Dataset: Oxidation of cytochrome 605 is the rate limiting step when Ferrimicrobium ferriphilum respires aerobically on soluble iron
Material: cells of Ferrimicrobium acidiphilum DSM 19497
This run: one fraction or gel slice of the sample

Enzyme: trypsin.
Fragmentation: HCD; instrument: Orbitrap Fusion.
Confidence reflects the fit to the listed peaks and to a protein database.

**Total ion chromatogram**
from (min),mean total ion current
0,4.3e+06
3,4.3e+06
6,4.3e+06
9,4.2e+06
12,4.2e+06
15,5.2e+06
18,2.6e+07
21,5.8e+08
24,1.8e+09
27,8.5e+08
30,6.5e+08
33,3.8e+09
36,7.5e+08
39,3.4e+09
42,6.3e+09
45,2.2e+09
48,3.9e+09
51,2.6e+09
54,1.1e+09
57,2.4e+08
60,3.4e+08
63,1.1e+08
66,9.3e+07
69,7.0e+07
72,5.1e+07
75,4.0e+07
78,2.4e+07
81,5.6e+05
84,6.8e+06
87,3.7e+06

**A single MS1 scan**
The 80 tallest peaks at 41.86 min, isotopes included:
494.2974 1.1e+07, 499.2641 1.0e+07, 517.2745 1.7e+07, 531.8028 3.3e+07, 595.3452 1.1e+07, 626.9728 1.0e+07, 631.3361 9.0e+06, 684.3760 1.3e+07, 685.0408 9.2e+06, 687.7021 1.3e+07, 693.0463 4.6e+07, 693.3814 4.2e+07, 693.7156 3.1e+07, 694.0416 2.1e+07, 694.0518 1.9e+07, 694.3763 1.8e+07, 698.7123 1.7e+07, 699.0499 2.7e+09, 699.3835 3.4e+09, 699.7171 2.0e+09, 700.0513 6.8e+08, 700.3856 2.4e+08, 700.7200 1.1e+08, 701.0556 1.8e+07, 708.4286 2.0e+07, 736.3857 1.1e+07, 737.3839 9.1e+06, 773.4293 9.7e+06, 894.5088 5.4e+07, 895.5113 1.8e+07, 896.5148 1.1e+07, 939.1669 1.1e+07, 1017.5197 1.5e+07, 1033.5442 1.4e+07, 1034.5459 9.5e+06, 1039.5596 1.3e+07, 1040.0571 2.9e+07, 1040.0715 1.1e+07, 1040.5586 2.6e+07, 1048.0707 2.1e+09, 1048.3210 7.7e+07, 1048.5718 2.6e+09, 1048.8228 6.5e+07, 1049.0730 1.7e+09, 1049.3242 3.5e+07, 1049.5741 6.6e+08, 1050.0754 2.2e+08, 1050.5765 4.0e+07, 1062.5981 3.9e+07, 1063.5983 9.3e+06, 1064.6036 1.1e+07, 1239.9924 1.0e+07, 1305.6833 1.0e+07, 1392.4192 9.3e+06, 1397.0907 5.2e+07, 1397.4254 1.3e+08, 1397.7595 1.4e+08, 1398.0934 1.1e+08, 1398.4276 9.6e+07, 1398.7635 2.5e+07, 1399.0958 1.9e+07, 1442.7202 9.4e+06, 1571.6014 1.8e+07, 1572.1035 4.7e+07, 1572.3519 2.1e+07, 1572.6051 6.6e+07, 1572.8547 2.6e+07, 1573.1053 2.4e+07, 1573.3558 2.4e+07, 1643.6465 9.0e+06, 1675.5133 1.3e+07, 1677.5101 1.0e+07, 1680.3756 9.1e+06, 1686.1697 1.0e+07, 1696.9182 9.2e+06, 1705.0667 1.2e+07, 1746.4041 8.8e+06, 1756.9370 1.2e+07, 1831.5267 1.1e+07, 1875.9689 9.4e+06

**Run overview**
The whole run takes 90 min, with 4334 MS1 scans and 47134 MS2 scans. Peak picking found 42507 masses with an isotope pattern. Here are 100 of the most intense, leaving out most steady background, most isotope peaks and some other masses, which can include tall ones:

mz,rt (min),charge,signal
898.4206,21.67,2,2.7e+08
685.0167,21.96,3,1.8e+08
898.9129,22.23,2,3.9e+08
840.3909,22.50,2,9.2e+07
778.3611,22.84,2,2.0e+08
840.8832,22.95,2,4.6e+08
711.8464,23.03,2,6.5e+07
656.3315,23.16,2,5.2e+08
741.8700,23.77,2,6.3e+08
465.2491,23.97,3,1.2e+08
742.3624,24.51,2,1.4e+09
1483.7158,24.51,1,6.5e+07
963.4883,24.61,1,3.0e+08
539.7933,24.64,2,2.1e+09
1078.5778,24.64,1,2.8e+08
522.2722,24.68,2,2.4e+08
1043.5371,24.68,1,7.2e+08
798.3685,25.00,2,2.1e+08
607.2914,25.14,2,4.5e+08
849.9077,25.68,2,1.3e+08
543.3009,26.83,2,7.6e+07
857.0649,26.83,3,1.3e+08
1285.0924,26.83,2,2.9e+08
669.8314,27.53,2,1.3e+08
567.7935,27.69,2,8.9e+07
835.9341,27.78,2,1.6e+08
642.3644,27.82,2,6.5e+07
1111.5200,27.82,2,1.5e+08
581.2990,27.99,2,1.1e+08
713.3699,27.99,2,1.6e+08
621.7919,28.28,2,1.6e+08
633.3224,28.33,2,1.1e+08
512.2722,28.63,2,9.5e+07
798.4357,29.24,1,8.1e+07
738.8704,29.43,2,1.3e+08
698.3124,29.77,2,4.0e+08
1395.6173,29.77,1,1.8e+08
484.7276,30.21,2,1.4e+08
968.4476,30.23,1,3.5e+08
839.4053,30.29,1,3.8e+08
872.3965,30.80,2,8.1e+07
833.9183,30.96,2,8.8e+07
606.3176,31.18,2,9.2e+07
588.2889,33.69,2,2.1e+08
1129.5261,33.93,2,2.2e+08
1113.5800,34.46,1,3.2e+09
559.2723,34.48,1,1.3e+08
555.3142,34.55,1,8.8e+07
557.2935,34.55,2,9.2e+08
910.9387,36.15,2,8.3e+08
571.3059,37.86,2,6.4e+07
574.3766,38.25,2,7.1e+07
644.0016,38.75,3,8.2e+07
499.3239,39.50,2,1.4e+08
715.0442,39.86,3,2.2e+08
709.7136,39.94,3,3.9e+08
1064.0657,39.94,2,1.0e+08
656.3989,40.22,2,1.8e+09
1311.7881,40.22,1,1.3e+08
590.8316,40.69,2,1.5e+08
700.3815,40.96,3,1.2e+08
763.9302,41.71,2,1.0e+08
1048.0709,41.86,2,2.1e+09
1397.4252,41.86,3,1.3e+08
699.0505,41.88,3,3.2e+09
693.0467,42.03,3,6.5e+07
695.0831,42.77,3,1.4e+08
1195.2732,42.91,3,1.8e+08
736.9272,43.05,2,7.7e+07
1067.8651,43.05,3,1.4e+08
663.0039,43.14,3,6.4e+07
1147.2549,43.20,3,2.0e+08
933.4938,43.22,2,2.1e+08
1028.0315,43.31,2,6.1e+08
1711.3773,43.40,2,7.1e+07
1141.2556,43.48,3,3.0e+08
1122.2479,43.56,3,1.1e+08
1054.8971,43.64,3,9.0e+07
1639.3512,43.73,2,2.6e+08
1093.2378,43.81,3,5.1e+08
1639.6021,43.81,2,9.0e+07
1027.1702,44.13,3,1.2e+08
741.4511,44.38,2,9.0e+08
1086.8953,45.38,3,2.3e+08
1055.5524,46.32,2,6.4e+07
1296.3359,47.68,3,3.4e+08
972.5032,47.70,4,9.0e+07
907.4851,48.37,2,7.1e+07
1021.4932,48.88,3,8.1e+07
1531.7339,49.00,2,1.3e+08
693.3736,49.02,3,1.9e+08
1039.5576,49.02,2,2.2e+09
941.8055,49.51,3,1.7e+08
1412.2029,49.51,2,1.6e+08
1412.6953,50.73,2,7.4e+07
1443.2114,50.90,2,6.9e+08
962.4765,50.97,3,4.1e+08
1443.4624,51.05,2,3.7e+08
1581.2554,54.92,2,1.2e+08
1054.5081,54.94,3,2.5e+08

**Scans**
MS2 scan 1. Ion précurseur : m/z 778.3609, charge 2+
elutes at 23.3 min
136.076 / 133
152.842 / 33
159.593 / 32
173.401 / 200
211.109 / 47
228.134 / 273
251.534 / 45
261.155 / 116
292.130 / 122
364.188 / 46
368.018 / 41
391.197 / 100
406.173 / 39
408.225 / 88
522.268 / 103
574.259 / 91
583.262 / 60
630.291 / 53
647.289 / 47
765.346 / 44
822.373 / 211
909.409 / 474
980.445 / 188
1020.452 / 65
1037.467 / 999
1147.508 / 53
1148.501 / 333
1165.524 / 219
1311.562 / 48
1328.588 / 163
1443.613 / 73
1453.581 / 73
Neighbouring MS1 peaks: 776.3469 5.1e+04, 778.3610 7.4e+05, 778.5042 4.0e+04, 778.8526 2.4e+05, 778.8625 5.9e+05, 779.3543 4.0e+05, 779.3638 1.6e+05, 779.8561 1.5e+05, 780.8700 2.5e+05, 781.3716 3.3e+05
Best candidate: INYQGASGNENFNK - 0.99
What each peak is:
| m/z | ion |
|---|---|
| 136.076 | Imm-Y |
| 211.109 | b2-NH3 |
| 228.134 | b2 |
| 261.155 | y2 |
| 292.130 | internal YQ |
| 391.197 | b3 |
| 406.173 | internal NYQ |
| 408.225 | y3 |
| 522.268 | y4 |
| 574.259 | y11-H2O 2+ |
| 583.262 | y11 2+ |
| 630.291 | b6-NH3 |
| 765.346 | y6 |
| 822.373 | y7 |
| 909.409 | y8 |
| 980.445 | y9 |
| 1037.467 | y10 |
| 1147.508 | y11-H2O |
| 1148.501 | b11 |
| 1165.524 | y11 |
| 1311.562 | y12-NH3 |
| 1328.588 | y12 |

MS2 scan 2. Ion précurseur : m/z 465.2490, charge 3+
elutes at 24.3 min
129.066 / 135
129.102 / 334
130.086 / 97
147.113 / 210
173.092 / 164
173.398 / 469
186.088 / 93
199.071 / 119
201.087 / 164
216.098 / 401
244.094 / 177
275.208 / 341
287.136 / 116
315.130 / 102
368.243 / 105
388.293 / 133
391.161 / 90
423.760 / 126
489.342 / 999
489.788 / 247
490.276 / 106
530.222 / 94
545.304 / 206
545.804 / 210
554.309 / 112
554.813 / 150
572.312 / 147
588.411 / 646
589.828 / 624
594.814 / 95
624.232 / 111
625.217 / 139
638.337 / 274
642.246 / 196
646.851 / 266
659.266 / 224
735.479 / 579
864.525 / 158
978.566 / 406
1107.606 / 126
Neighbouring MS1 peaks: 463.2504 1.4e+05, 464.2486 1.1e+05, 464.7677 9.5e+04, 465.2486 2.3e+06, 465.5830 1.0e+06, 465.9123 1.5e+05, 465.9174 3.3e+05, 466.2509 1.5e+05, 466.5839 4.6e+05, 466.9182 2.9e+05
Best candidate: TNAENEFVTIKK - 0.99
What each peak is:
| m/z | ion |
|---|---|
| 129.102 | y1-H2O |
| 130.086 | y1-NH3 |
| 147.113 | y1 |
| 173.092 | internal AE-CO |
| 186.088 | internal NA |
| 199.071 | b2-NH3 |
| 201.087 | internal AE |
| 216.098 | b2 |
| 244.094 | internal EN |
| 275.208 | y2 |
| 287.136 | b3 |
| 315.130 | internal NAE |
| 368.243 | y6 2+ |
| 388.293 | y3 |
| 391.161 | internal NEF |
| 423.760 | y7-H2O 2+ |
| 489.342 | y4 |
| 489.788 | y8 2+ |
| 530.222 | b5 |
| 545.304 | y9-H2O 2+ |
| 545.804 | y9-H2O 2+ 13C |
| 554.309 | y9 2+ |
| 554.813 | y9 2+ 13C |
| 588.411 | y5 |
| 589.828 | y10 2+ |
| 638.337 | y11-NH3 2+ |
| 646.851 | y11 2+ |
| 659.266 | b6 |
| 735.479 | y6 |
| 864.525 | y7 |
| 978.566 | y8 |
| 1107.606 | y9 |

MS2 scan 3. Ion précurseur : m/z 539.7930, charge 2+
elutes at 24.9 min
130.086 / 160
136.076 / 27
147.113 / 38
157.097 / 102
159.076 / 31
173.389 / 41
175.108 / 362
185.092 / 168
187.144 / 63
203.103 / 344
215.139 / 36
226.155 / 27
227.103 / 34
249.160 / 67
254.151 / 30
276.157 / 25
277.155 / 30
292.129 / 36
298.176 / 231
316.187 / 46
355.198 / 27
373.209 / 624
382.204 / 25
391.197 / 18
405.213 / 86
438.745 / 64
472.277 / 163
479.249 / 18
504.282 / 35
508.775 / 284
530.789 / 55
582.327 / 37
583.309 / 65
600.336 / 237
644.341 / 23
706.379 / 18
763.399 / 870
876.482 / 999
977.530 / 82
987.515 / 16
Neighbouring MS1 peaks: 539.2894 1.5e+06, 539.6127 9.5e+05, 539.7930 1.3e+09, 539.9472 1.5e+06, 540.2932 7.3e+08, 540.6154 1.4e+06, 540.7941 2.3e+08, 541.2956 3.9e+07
Best candidate: TTLYQVPEK - 0.99
What each peak is:
| m/z | ion |
|---|---|
| 130.086 | y1-NH3 |
| 136.076 | Imm-Y |
| 147.113 | y1 |
| 175.108 | a2 |
| 185.092 | b2-H2O |
| 187.144 | internal TL-CO |
| 203.103 | b2 |
| 215.139 | internal TL |
| 227.103 | internal PE |
| 249.160 | internal LY-CO |
| 276.157 | y2 |
| 277.155 | internal LY |
| 292.129 | internal YQ |
| 298.176 | b3-H2O |
| 316.187 | b3 |
| 355.198 | y3-H2O |
| 373.209 | y3 |
| 382.204 | y6 2+ |
| 391.197 | internal YQV |
| 405.213 | internal LYQ |
| 438.745 | y7 2+ |
| 472.277 | y4 |
| 479.249 | b4 |
| 504.282 | internal LYQV |
| 530.789 | prec-H2O 2+ |
| 582.327 | y5-H2O |
| 583.309 | y5-NH3 |
| 600.336 | y5 |
| 706.379 | b6 |
| 763.399 | y6 |
| 876.482 | y7 |
| 977.530 | y8 |

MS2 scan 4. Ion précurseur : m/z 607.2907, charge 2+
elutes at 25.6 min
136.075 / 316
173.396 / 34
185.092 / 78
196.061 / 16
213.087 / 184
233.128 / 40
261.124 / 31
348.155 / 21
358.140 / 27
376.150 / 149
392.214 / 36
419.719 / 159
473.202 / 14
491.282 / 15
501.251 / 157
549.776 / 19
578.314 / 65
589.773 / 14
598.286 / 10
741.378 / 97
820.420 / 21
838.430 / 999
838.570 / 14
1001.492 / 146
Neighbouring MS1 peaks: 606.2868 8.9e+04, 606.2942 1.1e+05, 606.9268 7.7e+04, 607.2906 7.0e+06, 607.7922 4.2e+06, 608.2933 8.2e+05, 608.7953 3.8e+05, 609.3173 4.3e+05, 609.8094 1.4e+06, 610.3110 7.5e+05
Best candidate: DPYPYSVSSAK - 0.99
What each peak is:
| m/z | ion |
|---|---|
| 136.075 | Imm-Y |
| 185.092 | a2 |
| 213.087 | b2 |
| 233.128 | internal PY-CO |
| 261.124 | internal PY |
| 348.155 | a3 |
| 358.140 | b3-H2O |
| 376.150 | b3 |
| 392.214 | y4 |
| 419.719 | y8 2+ |
| 473.202 | b4 |
| 491.282 | y5 |
| 501.251 | y9 2+ |
| 549.776 | y10 2+ |
| 578.314 | y6 |
| 598.286 | prec-H2O 2+ |
| 741.378 | y7 |
| 820.420 | y8-H2O |
| 838.430 | y8 |
| 1001.492 | y9 |

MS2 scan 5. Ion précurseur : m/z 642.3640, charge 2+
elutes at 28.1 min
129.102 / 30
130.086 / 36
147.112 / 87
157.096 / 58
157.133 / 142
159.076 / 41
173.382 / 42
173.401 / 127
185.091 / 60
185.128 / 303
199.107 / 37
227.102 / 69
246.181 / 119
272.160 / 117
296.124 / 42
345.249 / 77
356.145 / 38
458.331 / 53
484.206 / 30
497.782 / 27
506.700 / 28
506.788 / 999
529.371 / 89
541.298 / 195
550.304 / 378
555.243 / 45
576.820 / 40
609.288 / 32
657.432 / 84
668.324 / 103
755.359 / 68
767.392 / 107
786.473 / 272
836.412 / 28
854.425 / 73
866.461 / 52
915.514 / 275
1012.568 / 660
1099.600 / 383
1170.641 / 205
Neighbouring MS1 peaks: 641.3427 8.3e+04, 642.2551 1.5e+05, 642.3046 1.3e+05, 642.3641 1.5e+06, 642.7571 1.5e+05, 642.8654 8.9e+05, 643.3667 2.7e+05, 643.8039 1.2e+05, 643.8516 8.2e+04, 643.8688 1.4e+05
Best candidate: IASPEEQALVVK - 0.99
What each peak is:
| m/z | ion |
|---|---|
| 129.102 | y1-H2O |
| 130.086 | y1-NH3 |
| 147.112 | y1 |
| 157.096 | internal SP-CO |
| 157.133 | a2 |
| 159.076 | internal AS |
| 185.091 | internal SP |
| 185.128 | b2 |
| 199.107 | internal PE-CO |
| 227.102 | internal PE |
| 246.181 | y2 |
| 272.160 | b3 |
| 345.249 | y3 |
| 356.145 | internal PEE |
| 458.331 | y4 |
| 484.206 | internal PEEQ |
| 497.782 | y9-H2O 2+ |
| 506.788 | y9 2+ |
| 529.371 | y5 |
| 541.298 | y10-H2O 2+ |
| 550.304 | y10 2+ |
| 555.243 | internal PEEQA |
| 576.820 | y11-H2O 2+ |
| 609.288 | b6-H2O |
| 657.432 | y6 |
| 668.324 | internal PEEQAL |
| 755.359 | b7 |
| 786.473 | y7 |
| 915.514 | y8 |
| 1012.568 | y9 |
| 1099.600 | y10 |
| 1170.641 | y11 |

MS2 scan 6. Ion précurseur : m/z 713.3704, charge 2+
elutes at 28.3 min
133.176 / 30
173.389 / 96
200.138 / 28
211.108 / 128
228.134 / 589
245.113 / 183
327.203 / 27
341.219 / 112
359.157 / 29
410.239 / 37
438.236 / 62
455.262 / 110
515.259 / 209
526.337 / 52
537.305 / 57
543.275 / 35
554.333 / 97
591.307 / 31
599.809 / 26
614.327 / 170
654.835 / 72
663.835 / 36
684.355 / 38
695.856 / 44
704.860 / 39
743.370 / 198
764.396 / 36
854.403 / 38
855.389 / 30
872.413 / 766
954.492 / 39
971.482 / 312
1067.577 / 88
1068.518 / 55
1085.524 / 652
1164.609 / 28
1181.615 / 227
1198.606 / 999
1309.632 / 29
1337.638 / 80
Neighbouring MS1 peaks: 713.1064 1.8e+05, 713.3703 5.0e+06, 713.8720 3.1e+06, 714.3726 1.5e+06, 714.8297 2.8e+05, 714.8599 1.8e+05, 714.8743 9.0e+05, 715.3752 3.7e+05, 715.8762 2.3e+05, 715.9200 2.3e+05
Best candidate: VQLNVEEVRNPE - 0.99
What each peak is:
| m/z | ion |
|---|---|
| 200.138 | a2 |
| 211.108 | b2-NH3 |
| 228.134 | b2 |
| 245.113 | y2 |
| 327.203 | internal LNV |
| 341.219 | b3 |
| 359.157 | y3 |
| 438.236 | b4-NH3 |
| 455.262 | b4 |
| 515.259 | y4 |
| 526.337 | a5 |
| 537.305 | b5-NH3 |
| 554.333 | b5 |
| 599.809 | y10 2+ |
| 614.327 | y5 |
| 654.835 | y11-H2O 2+ |
| 663.835 | y11 2+ |
| 704.860 | prec-NH3 2+ |
| 743.370 | y6 |
| 854.403 | y7-H2O |
| 855.389 | y7-NH3 |
| 872.413 | y7 |
| 971.482 | y8 |
| 1067.577 | b9 |
| 1085.524 | y9 |
| 1164.609 | b10-NH3 |
| 1198.606 | y10 |
| 1309.632 | y11-NH3 |

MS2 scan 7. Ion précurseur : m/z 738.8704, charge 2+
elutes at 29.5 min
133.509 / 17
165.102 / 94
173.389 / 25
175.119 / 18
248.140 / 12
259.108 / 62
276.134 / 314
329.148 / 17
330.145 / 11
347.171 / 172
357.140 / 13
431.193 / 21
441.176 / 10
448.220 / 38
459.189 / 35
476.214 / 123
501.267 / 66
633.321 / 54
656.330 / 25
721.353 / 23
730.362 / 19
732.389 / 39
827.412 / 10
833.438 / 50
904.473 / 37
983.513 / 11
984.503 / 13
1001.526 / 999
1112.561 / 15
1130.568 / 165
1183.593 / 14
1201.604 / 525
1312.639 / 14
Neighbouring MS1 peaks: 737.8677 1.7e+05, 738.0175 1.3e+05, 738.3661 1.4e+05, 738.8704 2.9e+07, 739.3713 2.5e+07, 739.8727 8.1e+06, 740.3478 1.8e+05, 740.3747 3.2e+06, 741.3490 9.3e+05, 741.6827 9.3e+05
Best candidate: FQAEPATVTELDR - 0.99
What each peak is:
| m/z | ion |
|---|---|
| 175.119 | y1 |
| 248.140 | a2 |
| 259.108 | b2-NH3 |
| 276.134 | b2 |
| 329.148 | internal QAE |
| 330.145 | b3-NH3 |
| 347.171 | b3 |
| 448.220 | a4 |
| 459.189 | b4-NH3 |
| 476.214 | b4 |
| 501.267 | y9 2+ |
| 633.321 | y5 |
| 656.330 | y12-H2O 2+ |
| 730.362 | prec-NH3 2+ |
| 732.389 | y6 |
| 833.438 | y7 |
| 904.473 | y8 |
| 983.513 | y9-H2O |
| 984.503 | y9-NH3 |
| 1001.526 | y9 |
| 1112.561 | y10-H2O |
| 1130.568 | y10 |
| 1183.593 | y11-H2O |
| 1201.604 | y11 |
| 1312.639 | y12-NH3 |

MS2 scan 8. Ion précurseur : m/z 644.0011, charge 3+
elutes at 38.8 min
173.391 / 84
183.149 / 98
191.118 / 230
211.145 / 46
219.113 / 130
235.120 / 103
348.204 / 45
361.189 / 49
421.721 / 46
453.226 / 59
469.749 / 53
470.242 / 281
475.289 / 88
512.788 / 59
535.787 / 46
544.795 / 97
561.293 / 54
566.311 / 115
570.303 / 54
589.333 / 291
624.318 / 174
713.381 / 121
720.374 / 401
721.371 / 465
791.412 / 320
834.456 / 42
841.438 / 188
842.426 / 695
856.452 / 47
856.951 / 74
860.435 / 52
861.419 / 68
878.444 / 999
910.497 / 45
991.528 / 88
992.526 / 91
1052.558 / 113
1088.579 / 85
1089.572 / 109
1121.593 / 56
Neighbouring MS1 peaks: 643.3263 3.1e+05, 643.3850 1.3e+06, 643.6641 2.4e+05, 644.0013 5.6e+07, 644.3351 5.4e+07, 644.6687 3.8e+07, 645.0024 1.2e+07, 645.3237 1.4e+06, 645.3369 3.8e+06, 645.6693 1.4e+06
Best candidate: AFPHIFQ[Deamidated]PLSAMNSQIK - 0.99
What each peak is:
| m/z | ion |
|---|---|
| 183.149 | internal PL-CO |
| 191.118 | a2 |
| 211.145 | internal PL |
| 219.113 | b2 |
| 235.120 | internal PH |
| 348.204 | internal PHI |
| 453.226 | b4 |
| 470.242 | b8 2+ |
| 475.289 | y4 |
| 535.787 | y10-H2O 2+ |
| 544.795 | y10 2+ |
| 561.293 | b10-H2O 2+ |
| 566.311 | b5 |
| 570.303 | b10 2+ |
| 589.333 | y5 |
| 624.318 | internal PHIFQ[Deamidated] |
| 713.381 | b6 |
| 720.374 | y6 |
| 721.371 | internal PHIFQ[Deamidated]P |
| 791.412 | y7 |
| 842.426 | b7 |
| 856.452 | y15 2+ |
| 856.951 | y15 2+ 13C |
| 860.435 | y8-H2O |
| 861.419 | y8-NH3 |
| 878.444 | y8 |
| 991.528 | y9 |
| 992.526 | y9 13C |
| 1052.558 | b9 |
| 1088.579 | y10 |
| 1121.593 | b10-H2O |

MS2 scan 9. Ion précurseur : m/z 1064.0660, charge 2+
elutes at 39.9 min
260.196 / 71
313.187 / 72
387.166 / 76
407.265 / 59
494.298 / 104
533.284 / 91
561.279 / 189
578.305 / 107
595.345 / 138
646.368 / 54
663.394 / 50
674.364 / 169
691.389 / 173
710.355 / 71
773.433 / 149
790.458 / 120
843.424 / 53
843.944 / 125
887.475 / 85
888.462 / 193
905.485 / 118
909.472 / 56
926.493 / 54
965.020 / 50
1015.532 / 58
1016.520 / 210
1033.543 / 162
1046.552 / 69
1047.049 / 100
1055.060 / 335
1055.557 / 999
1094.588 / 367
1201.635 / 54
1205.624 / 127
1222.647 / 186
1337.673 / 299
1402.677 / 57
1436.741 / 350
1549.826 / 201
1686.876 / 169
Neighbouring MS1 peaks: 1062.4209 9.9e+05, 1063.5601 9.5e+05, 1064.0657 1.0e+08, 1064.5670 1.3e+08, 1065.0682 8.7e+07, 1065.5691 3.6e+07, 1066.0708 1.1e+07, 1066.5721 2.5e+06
Best candidate: QALQHLVDQPAW[Dioxidation]ITSFLK - 0.90
What each peak is:
| m/z | ion |
|---|---|
| 260.196 | y2 |
| 313.187 | b3 |
| 387.166 | internal PAW[Dioxidation] |
| 407.265 | y3 |
| 494.298 | y4 |
| 561.279 | b5-NH3 |
| 578.305 | b5 |
| 595.345 | y5 |
| 663.394 | a6 |
| 674.364 | b6-NH3 |
| 691.389 | b6 |
| 710.355 | b12 2+ |
| 773.433 | b7-NH3 |
| 790.458 | b7 |
| 843.944 | y14 2+ |
| 887.475 | b8-H2O |
| 888.462 | b8-NH3 |
| 905.485 | b8 |
| 909.472 | y7-NH3 |
| 926.493 | y7 |
| 1015.532 | b9-H2O |
| 1016.520 | b9-NH3 |
| 1033.543 | b9 |
| 1055.060 | prec-H2O 2+ |
| 1055.557 | prec-NH3 2+ |
| 1094.588 | y9 |
| 1201.635 | b11 |
| 1205.624 | y10-NH3 |
| 1222.647 | y10 |
| 1337.673 | y11 |
| 1402.677 | b12-NH3 |
| 1436.741 | y12 |
| 1549.826 | y13 |
| 1686.876 | y14 |

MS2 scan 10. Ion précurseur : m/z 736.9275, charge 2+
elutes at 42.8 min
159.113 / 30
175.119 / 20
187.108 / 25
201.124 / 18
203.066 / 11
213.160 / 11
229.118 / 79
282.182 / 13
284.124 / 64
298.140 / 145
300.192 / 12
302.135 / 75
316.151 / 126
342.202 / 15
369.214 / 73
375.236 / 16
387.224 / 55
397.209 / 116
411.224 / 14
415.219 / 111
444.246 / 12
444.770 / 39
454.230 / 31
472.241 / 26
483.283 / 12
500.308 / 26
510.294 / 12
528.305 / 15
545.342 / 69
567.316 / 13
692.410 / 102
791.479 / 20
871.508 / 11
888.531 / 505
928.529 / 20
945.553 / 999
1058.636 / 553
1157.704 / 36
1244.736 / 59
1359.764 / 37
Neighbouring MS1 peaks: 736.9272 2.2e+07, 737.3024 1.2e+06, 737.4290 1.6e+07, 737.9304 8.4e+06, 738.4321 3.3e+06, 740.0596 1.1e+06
Best candidate: IDSVLGPVFGLTVR - 0.99
What each peak is:
| m/z | ion |
|---|---|
| 159.113 | internal SV-CO |
| 175.119 | y1 |
| 187.108 | internal SV |
| 201.124 | a2 |
| 203.066 | internal DS |
| 213.160 | internal VL |
| 229.118 | b2 |
| 282.182 | internal SVL-H2O |
| 284.124 | internal DSV-H2O |
| 298.140 | b3-H2O |
| 300.192 | internal SVL |
| 302.135 | internal DSV |
| 316.151 | b3 |
| 375.236 | y3 |
| 387.224 | a4 |
| 397.209 | b4-H2O |
| 415.219 | b4 |
| 444.770 | y8 2+ |
| 500.308 | a5 |
| 510.294 | b5-H2O |
| 528.305 | b5 |
| 545.342 | y5 |
| 567.316 | b6-H2O |
| 692.410 | y6 |
| 791.479 | y7 |
| 871.508 | y8-NH3 |
| 888.531 | y8 |
| 945.553 | y9 |
| 1058.636 | y10 |
| 1157.704 | y11 |
| 1244.736 | y12 |
| 1359.764 | y13 |

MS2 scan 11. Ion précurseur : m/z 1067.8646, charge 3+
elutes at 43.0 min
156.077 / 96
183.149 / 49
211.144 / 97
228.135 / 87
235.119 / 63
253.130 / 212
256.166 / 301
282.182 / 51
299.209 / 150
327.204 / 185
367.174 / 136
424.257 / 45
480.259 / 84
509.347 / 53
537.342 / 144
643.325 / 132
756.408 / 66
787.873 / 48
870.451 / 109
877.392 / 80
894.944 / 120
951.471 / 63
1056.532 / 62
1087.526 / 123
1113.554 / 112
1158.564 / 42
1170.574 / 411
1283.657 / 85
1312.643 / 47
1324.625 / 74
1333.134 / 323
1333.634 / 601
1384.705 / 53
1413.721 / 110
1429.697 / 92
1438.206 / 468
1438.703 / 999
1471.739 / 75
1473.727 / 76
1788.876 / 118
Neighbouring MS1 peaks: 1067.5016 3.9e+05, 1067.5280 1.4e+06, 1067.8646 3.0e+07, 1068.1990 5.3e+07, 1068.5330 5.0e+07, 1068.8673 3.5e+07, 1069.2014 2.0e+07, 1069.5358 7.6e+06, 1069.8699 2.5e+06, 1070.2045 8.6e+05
Best candidate: VGVAPLPTFSGHSYPGYSTIGGWNLYINPH - 0.99
What each peak is:
| m/z | ion |
|---|---|
| 156.077 | y1 |
| 183.149 | internal PL-CO |
| 211.144 | internal PL |
| 228.135 | internal NL |
| 235.119 | y2-H2O |
| 253.130 | y2 |
| 256.166 | b3 |
| 282.182 | internal APL |
| 299.209 | a4 |
| 327.204 | b4 |
| 367.174 | y3 |
| 424.257 | b5 |
| 480.259 | y4 |
| 509.347 | a6 |
| 537.342 | b6 |
| 643.325 | y5 |
| 756.408 | y6 |
| 870.451 | y7 |
| 894.944 | y16 2+ |
| 1056.532 | y8 |
| 1113.554 | y9 |
| 1170.574 | y10 |
| 1283.657 | y11 |
| 1324.625 | y24-NH3 2+ |
| 1333.134 | y24 2+ |
| 1333.634 | y24 2+ 13C |
| 1384.705 | y12 |
| 1413.721 | b14 |
| 1429.697 | y26-NH3 2+ |
| 1438.206 | y26 2+ |
| 1438.703 | y26 2+ 13C |
| 1471.739 | y13 |
| 1473.727 | y27 2+ |
| 1788.876 | y16 |

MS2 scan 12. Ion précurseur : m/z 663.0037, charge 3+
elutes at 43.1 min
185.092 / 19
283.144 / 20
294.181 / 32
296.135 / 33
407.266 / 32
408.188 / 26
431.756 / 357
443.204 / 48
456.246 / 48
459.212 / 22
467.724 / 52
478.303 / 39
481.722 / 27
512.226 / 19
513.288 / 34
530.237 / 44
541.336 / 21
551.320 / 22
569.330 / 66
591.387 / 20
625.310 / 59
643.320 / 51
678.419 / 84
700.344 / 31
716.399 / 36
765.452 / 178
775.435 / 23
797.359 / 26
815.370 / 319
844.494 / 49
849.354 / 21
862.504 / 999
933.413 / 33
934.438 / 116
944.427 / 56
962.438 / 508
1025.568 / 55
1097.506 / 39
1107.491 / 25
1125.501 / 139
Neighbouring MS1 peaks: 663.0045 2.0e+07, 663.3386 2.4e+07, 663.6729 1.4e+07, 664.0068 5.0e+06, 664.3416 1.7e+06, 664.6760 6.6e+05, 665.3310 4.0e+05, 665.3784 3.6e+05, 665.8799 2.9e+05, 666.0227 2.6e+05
Best candidate: ASHFSIGDFYPSSLALFK - 0.99
What each peak is:
| m/z | ion |
|---|---|
| 185.092 | internal PS |
| 294.181 | y2 |
| 296.135 | b3 |
| 407.266 | y3 |
| 408.188 | b8 2+ |
| 431.756 | y8 2+ |
| 443.204 | b4 |
| 456.246 | internal PSSLA |
| 478.303 | y4 |
| 481.722 | b9 2+ |
| 512.226 | b5-H2O |
| 513.288 | y9 2+ |
| 530.237 | b5 |
| 569.330 | internal PSSLAL |
| 591.387 | y5 |
| 625.310 | b6-H2O |
| 643.320 | b6 |
| 678.419 | y6 |
| 700.344 | b7 |
| 765.452 | y7 |
| 797.359 | b8-H2O |
| 815.370 | b8 |
| 844.494 | y8-H2O |
| 862.504 | y8 |
| 934.438 | a9 |
| 944.427 | b9-H2O |
| 962.438 | b9 |
| 1025.568 | y9 |
| 1097.506 | a10 |
| 1107.491 | b10-H2O |
| 1125.501 | b10 |

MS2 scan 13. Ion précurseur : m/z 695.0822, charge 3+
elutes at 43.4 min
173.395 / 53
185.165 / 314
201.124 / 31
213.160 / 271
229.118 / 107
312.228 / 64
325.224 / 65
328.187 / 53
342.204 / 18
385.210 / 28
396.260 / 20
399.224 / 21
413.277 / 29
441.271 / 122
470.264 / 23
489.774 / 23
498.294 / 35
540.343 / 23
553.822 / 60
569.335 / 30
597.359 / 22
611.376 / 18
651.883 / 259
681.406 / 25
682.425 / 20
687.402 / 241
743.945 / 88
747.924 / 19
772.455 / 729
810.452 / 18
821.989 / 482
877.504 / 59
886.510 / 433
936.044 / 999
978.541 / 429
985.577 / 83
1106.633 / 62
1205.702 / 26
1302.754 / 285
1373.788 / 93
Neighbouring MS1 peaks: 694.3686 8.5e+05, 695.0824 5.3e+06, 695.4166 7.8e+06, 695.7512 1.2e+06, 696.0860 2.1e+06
Best candidate: LVVEVGIAPVKPAEFVIFR - 0.99
What each peak is:
| m/z | ion |
|---|---|
| 185.165 | a2 |
| 201.124 | internal VE-CO |
| 213.160 | b2 |
| 229.118 | internal VE |
| 312.228 | b3 |
| 325.224 | internal PVK |
| 328.187 | internal VVE |
| 385.210 | internal VEVG |
| 396.260 | internal APVK |
| 399.224 | internal EVGI |
| 413.277 | a4 |
| 441.271 | b4 |
| 489.774 | y8 2+ |
| 540.343 | b5 |
| 553.822 | y9 2+ |
| 597.359 | b6 |
| 651.883 | y11 2+ |
| 681.406 | y5 |
| 687.402 | y12 2+ |
| 743.945 | y13 2+ |
| 772.455 | y14 2+ |
| 810.452 | y6 |
| 821.989 | y15 2+ |
| 877.504 | y16-H2O 2+ |
| 886.510 | y16 2+ |
| 936.044 | y17 2+ |
| 978.541 | y8 |
| 985.577 | y18 2+ |
| 1106.633 | y9 |
| 1205.702 | y10 |
| 1302.754 | y11 |
| 1373.788 | y12 |

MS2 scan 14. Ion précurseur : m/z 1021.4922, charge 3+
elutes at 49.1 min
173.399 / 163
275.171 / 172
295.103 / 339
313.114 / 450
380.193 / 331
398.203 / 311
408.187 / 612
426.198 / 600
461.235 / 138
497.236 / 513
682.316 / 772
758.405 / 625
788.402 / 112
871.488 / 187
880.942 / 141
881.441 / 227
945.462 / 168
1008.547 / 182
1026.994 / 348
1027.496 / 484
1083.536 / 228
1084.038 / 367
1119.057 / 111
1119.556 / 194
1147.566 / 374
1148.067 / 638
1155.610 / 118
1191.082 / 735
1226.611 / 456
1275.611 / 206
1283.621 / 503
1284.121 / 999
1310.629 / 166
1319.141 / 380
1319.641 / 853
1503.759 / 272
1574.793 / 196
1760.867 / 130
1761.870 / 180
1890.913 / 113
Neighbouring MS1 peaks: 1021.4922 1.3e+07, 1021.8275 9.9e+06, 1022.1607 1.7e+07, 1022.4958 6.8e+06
Best candidate: AN[Ammonia-loss]GSIANASGALYEWAGGYAFHLPTVADAGK - 0.70
What each peak is:
| m/z | ion |
|---|---|
| 275.171 | y3 |
| 295.103 | b4-H2O |
| 313.114 | b4 |
| 398.203 | a5 |
| 408.187 | b5-H2O |
| 426.198 | b5 |
| 461.235 | y5 |
| 497.236 | b6 |
| 682.316 | b8 |
| 758.405 | y8 |
| 871.488 | y9 |
| 880.942 | y17 2+ |
| 881.441 | y17 2+ 13C |
| 945.462 | y18 2+ |
| 1008.547 | y10 |
| 1026.994 | y19 2+ |
| 1027.496 | y19 2+ 13C |
| 1083.536 | y20 2+ |
| 1084.038 | y20 2+ 13C |
| 1119.057 | y21 2+ |
| 1119.556 | y21 2+ 13C |
| 1147.566 | y22 2+ |
| 1148.067 | y22 2+ 13C |
| 1155.610 | y11 |
| 1191.082 | y23 2+ |
| 1226.611 | y24 2+ |
| 1283.621 | y25 2+ |
| 1284.121 | y25 2+ 13C |
| 1310.629 | y26-NH3 2+ |
| 1319.141 | y26 2+ |
| 1319.641 | y26 2+ 13C |
| 1503.759 | y15 |
| 1574.793 | y16 |
| 1760.867 | y17 |
| 1761.870 | y17 13C |

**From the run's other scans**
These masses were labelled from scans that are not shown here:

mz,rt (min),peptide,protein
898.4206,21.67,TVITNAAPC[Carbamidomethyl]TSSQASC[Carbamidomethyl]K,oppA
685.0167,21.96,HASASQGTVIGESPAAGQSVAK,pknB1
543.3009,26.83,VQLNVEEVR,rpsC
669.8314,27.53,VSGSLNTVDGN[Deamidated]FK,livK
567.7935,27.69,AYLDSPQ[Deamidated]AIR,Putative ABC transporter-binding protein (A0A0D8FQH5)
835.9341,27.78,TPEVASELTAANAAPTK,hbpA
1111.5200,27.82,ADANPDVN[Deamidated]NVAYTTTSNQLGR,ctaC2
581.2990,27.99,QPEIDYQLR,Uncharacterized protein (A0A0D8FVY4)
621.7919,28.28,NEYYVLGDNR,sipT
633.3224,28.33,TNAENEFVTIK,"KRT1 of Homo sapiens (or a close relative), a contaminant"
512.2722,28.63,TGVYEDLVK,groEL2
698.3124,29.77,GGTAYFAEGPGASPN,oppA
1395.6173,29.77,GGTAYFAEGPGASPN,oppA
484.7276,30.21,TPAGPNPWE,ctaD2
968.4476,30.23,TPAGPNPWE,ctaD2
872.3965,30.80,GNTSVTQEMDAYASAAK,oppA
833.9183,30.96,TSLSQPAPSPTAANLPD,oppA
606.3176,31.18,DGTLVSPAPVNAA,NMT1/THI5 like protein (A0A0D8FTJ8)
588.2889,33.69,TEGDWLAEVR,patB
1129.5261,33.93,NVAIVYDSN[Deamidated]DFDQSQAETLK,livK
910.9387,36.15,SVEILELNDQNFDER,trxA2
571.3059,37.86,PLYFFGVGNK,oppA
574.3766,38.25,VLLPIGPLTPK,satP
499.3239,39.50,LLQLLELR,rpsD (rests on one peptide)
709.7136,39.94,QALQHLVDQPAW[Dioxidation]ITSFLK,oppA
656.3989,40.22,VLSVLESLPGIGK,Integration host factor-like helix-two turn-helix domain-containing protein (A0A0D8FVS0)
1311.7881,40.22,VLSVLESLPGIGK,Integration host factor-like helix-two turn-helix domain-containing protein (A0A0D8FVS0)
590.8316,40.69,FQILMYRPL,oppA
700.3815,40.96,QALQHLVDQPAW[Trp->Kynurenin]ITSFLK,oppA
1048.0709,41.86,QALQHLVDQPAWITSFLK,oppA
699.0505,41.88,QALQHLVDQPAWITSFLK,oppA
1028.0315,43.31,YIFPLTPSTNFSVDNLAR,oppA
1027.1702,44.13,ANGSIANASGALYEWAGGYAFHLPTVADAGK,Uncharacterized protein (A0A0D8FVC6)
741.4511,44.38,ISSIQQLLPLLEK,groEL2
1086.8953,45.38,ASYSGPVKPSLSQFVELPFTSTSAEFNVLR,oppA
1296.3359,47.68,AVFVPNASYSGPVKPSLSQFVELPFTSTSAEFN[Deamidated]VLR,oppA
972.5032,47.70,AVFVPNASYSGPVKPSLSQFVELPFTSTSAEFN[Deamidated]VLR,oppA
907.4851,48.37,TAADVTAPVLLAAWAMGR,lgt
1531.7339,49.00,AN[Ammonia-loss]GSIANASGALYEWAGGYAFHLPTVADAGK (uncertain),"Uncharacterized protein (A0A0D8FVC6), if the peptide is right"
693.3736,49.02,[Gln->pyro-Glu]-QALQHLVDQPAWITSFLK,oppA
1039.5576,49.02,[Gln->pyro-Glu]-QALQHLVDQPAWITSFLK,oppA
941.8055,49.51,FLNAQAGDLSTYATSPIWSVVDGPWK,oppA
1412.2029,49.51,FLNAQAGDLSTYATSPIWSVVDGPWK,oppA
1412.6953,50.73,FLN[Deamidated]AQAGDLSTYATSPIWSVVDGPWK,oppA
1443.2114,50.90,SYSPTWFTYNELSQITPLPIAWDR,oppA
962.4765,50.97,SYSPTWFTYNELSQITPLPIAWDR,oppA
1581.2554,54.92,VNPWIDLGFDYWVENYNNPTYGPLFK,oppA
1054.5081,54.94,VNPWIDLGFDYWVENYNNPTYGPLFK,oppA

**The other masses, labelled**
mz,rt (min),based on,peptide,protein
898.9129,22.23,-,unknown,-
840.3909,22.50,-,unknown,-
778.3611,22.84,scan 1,INYQGASGNENFNK,Leucine-binding protein domain-containing protein (A0A0D8FSZ8)
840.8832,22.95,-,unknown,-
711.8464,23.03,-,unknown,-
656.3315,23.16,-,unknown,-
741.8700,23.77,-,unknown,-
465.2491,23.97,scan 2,TNAENEFVTIKK,"KRT1 of Homo sapiens (or a close relative), a contaminant"
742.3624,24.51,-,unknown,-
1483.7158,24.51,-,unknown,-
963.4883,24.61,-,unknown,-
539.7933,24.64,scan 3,TTLYQVPEK,Uncharacterized protein (A0A0D8FU75)
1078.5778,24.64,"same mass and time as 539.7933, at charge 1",TTLYQVPEK,Uncharacterized protein (A0A0D8FU75)
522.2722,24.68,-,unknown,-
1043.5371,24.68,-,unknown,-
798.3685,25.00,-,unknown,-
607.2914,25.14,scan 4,DPYPYSVSSAK,Bacterial extracellular solute-binding protein (A0A0D8FX36)
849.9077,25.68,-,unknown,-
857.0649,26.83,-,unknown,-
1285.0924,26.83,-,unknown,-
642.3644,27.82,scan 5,IASPEEQALVVK,pepN
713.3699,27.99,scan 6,VQLNVEEVRNPE,rpsC
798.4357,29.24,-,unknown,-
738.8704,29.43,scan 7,FQAEPATVTELDR,rpsF
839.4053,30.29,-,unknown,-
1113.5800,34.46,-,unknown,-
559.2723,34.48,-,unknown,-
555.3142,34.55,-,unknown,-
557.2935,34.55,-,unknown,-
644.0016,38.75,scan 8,AFPHIFQ[Deamidated]PLSAMNSQIK,Uncharacterized protein (A0A0D8FVY4)
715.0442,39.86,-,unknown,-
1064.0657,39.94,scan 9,QALQHLVDQPAW[Dioxidation]ITSFLK,oppA
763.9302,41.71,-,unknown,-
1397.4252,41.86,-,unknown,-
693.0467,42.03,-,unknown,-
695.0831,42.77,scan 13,LVVEVGIAPVKPAEFVIFR,Phage tail sheath protein (A0A0D8FR14)
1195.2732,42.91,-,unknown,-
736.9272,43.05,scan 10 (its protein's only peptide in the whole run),IDSVLGPVFGLTVR,UPF0145 protein FEAC_18460 (A0A0D8FVT5) (rests on one peptide)
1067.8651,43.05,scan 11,VGVAPLPTFSGHSYPGYSTIGGWNLYINPH,Putative ABC transporter-binding protein (A0A0D8FQH5)
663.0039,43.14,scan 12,ASHFSIGDFYPSSLALFK,msmE
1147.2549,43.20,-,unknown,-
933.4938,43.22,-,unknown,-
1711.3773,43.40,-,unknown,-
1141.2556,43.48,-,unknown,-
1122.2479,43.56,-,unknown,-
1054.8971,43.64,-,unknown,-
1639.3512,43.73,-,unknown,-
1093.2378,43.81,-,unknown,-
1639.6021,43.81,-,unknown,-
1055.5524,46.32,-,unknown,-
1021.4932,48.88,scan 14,AN[Ammonia-loss]GSIANASGALYEWAGGYAFHLPTVADAGK (uncertain),"Uncharacterized protein (A0A0D8FVC6), if the peptide is right"
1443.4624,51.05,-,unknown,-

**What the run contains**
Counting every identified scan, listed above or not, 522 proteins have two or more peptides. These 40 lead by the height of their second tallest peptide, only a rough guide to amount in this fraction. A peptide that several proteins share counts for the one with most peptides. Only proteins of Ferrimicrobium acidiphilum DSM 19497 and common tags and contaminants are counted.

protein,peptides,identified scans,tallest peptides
"Periplasmic oligopeptide-binding protein (oppA, A0A0D8FXN5)",100,2062,3.2e+09 6.1e+08 4.1e+08
"Leucine-specific-binding protein (livK, A0A0D8FQH3)",25,131,2.2e+08 1.3e+08 2.8e+07
"Keratin, type II cytoskeletal 1 (KRT1, P04264, Homo sapiens), a common contaminant",13,57,1.2e+08 1.1e+08 3.7e+07
"Chaperonin GroEL (groEL2, A0A0D8FX83)",17,98,9.0e+08 9.5e+07 1.3e+07
"Putative ABC transporter-binding protein (FEAC_27220, A0A0D8FQH5)",23,130,1.4e+08 8.9e+07 3.7e+07
"Uncharacterized protein (FEAC_18960, A0A0D8FVY4)",12,64,1.1e+08 8.2e+07 5.7e+06
"Small ribosomal subunit protein uS3 (rpsC, A0A0D8FWT4)",7,50,1.6e+08 7.6e+07 3.2e+07
"cytochrome-c oxidase (ctaC2, A0A0D8FR91)",8,79,1.5e+08 5.9e+07 3.1e+07
"non-specific serine/threonine protein kinase (pknB1, A0A0D8FTE6)",14,67,1.8e+08 5.5e+07 4.4e+07
"Cell shape-determining protein MreC (mreC, A0A0D8FXX3)",7,38,5.9e+07 4.5e+07 3.8e+06
"Cytochrome c oxidase subunit 1 (ctaD2, A0A0D8FS82)",7,46,1.4e+08 4.2e+07 6.0e+06
"Chaperone protein DnaK (dnaK, A0A0D8FY77)",10,47,5.1e+07 4.1e+07 1.4e+07
"Keratin, type I cytoskeletal 9 (KRT9, P35527, Homo sapiens), a common contaminant",8,38,6.3e+07 4.1e+07 4.7e+06
"Uncharacterized protein (FEAC_09450, A0A0D8FVC6)",16,255,1.3e+08 3.9e+07 3.8e+07
"Uncharacterized protein (FEAC_24950, A0A0D8FU75)",13,232,2.1e+09 3.6e+07 3.3e+07
"Chaperone protein ClpB (clpB, A0A0D8FVV8)",15,90,5.2e+07 3.5e+07 2.5e+07
"Small ribosomal subunit protein uS2 (rpsB, A0A0D8FWS9)",6,38,6.3e+07 3.5e+07 1.6e+07
"Phage tail sheath protein (FEAC_28460, A0A0D8FR14)",29,301,1.4e+08 3.4e+07 3.0e+07
"Thioredoxin (trxA2, A0A0D8FT52)",7,136,8.3e+08 3.3e+07 3.0e+07
"Integration host factor-like helix-two turn-helix domain-containing protein (FEAC_19520, A0A0D8FVS0)",8,80,1.8e+09 3.2e+07 1.1e+07
"Multiple sugar-binding protein (msmE, A0A0D8FU92)",11,62,6.4e+07 3.2e+07 2.1e+07
"Bacterial extracellular solute-binding protein (FEAC_02050, A0A0D8FX36)",20,119,4.5e+08 3.0e+07 2.0e+07
"NMT1/THI5 like protein (FEAC_16880, A0A0D8FTJ8)",5,79,9.2e+07 3.0e+07 5.5e+06
"NAD-specific glutamate dehydrogenase (gdhB, A0A0D8FYP6)",16,58,5.4e+07 2.9e+07 1.8e+07
"cysteine-S-conjugate beta-lyase (patB, A0A0D8FX10)",7,51,2.1e+08 2.8e+07 2.8e+06
"30S ribosomal protein S1 (rpsA, A0A0D8FSJ1)",12,52,3.9e+07 2.7e+07 1.7e+07
"DNA-directed RNA polymerase subunit beta (rpoB, A0A0D8FWV3)",18,74,4.4e+07 2.6e+07 1.1e+07
"Keratin, type I cytoskeletal 10 (KRT10, P13645, Homo sapiens), a common contaminant",8,25,3.2e+07 2.6e+07 4.4e+06
"Putative lipoprotein YerB (yerB, A0A0D8FX20)",6,66,5.2e+07 2.4e+07 9.4e+06
"Gamma-aminobutyraldehyde dehydrogenase (prr, A0A0D8FY51)",9,35,3.8e+07 1.9e+07 6.8e+06
"Signal peptidase I (sipT, A0A0D8FXK4)",5,33,1.6e+08 1.9e+07 1.7e+07
"Serine/threonine phosphatase stp (stp2, A0A0D8FTE3)",3,19,1.9e+07 1.9e+07 1.2e+06
"Glucose-6-phosphate 1-dehydrogenase (zwf1, A0A0D8FXE6)",7,45,4.1e+07 1.8e+07 1.3e+07
"Succinate-acetate/proton symporter SatP (satP, A0A0D8FSR3)",3,59,7.1e+07 1.7e+07 9.1e+06
"Thioredoxin (trxA1, A0A0D8FWZ9)",7,41,2.7e+07 1.7e+07 8.2e+05
"Putative dihydroneopterin aldolase (folB, A0A0D8FUL9)",2,16,2.8e+07 1.7e+07
"Bacterial extracellular solute-binding protein (FEAC_09250, A0A0D8FVB3)",13,78,6.1e+07 1.6e+07 1.3e+07
"Isoleucine--tRNA ligase (ileS, A0A0D8FWJ5)",9,46,2.0e+07 1.6e+07 8.7e+06
"Glycine--tRNA ligase (glyQS, A0A0D8FUN0)",10,32,5.2e+07 1.6e+07 1.9e+06
"Penicillin-binding protein PbpB (pbpB1, A0A0D8FXR8)",9,34,1.6e+07 1.5e+07 4.2e+06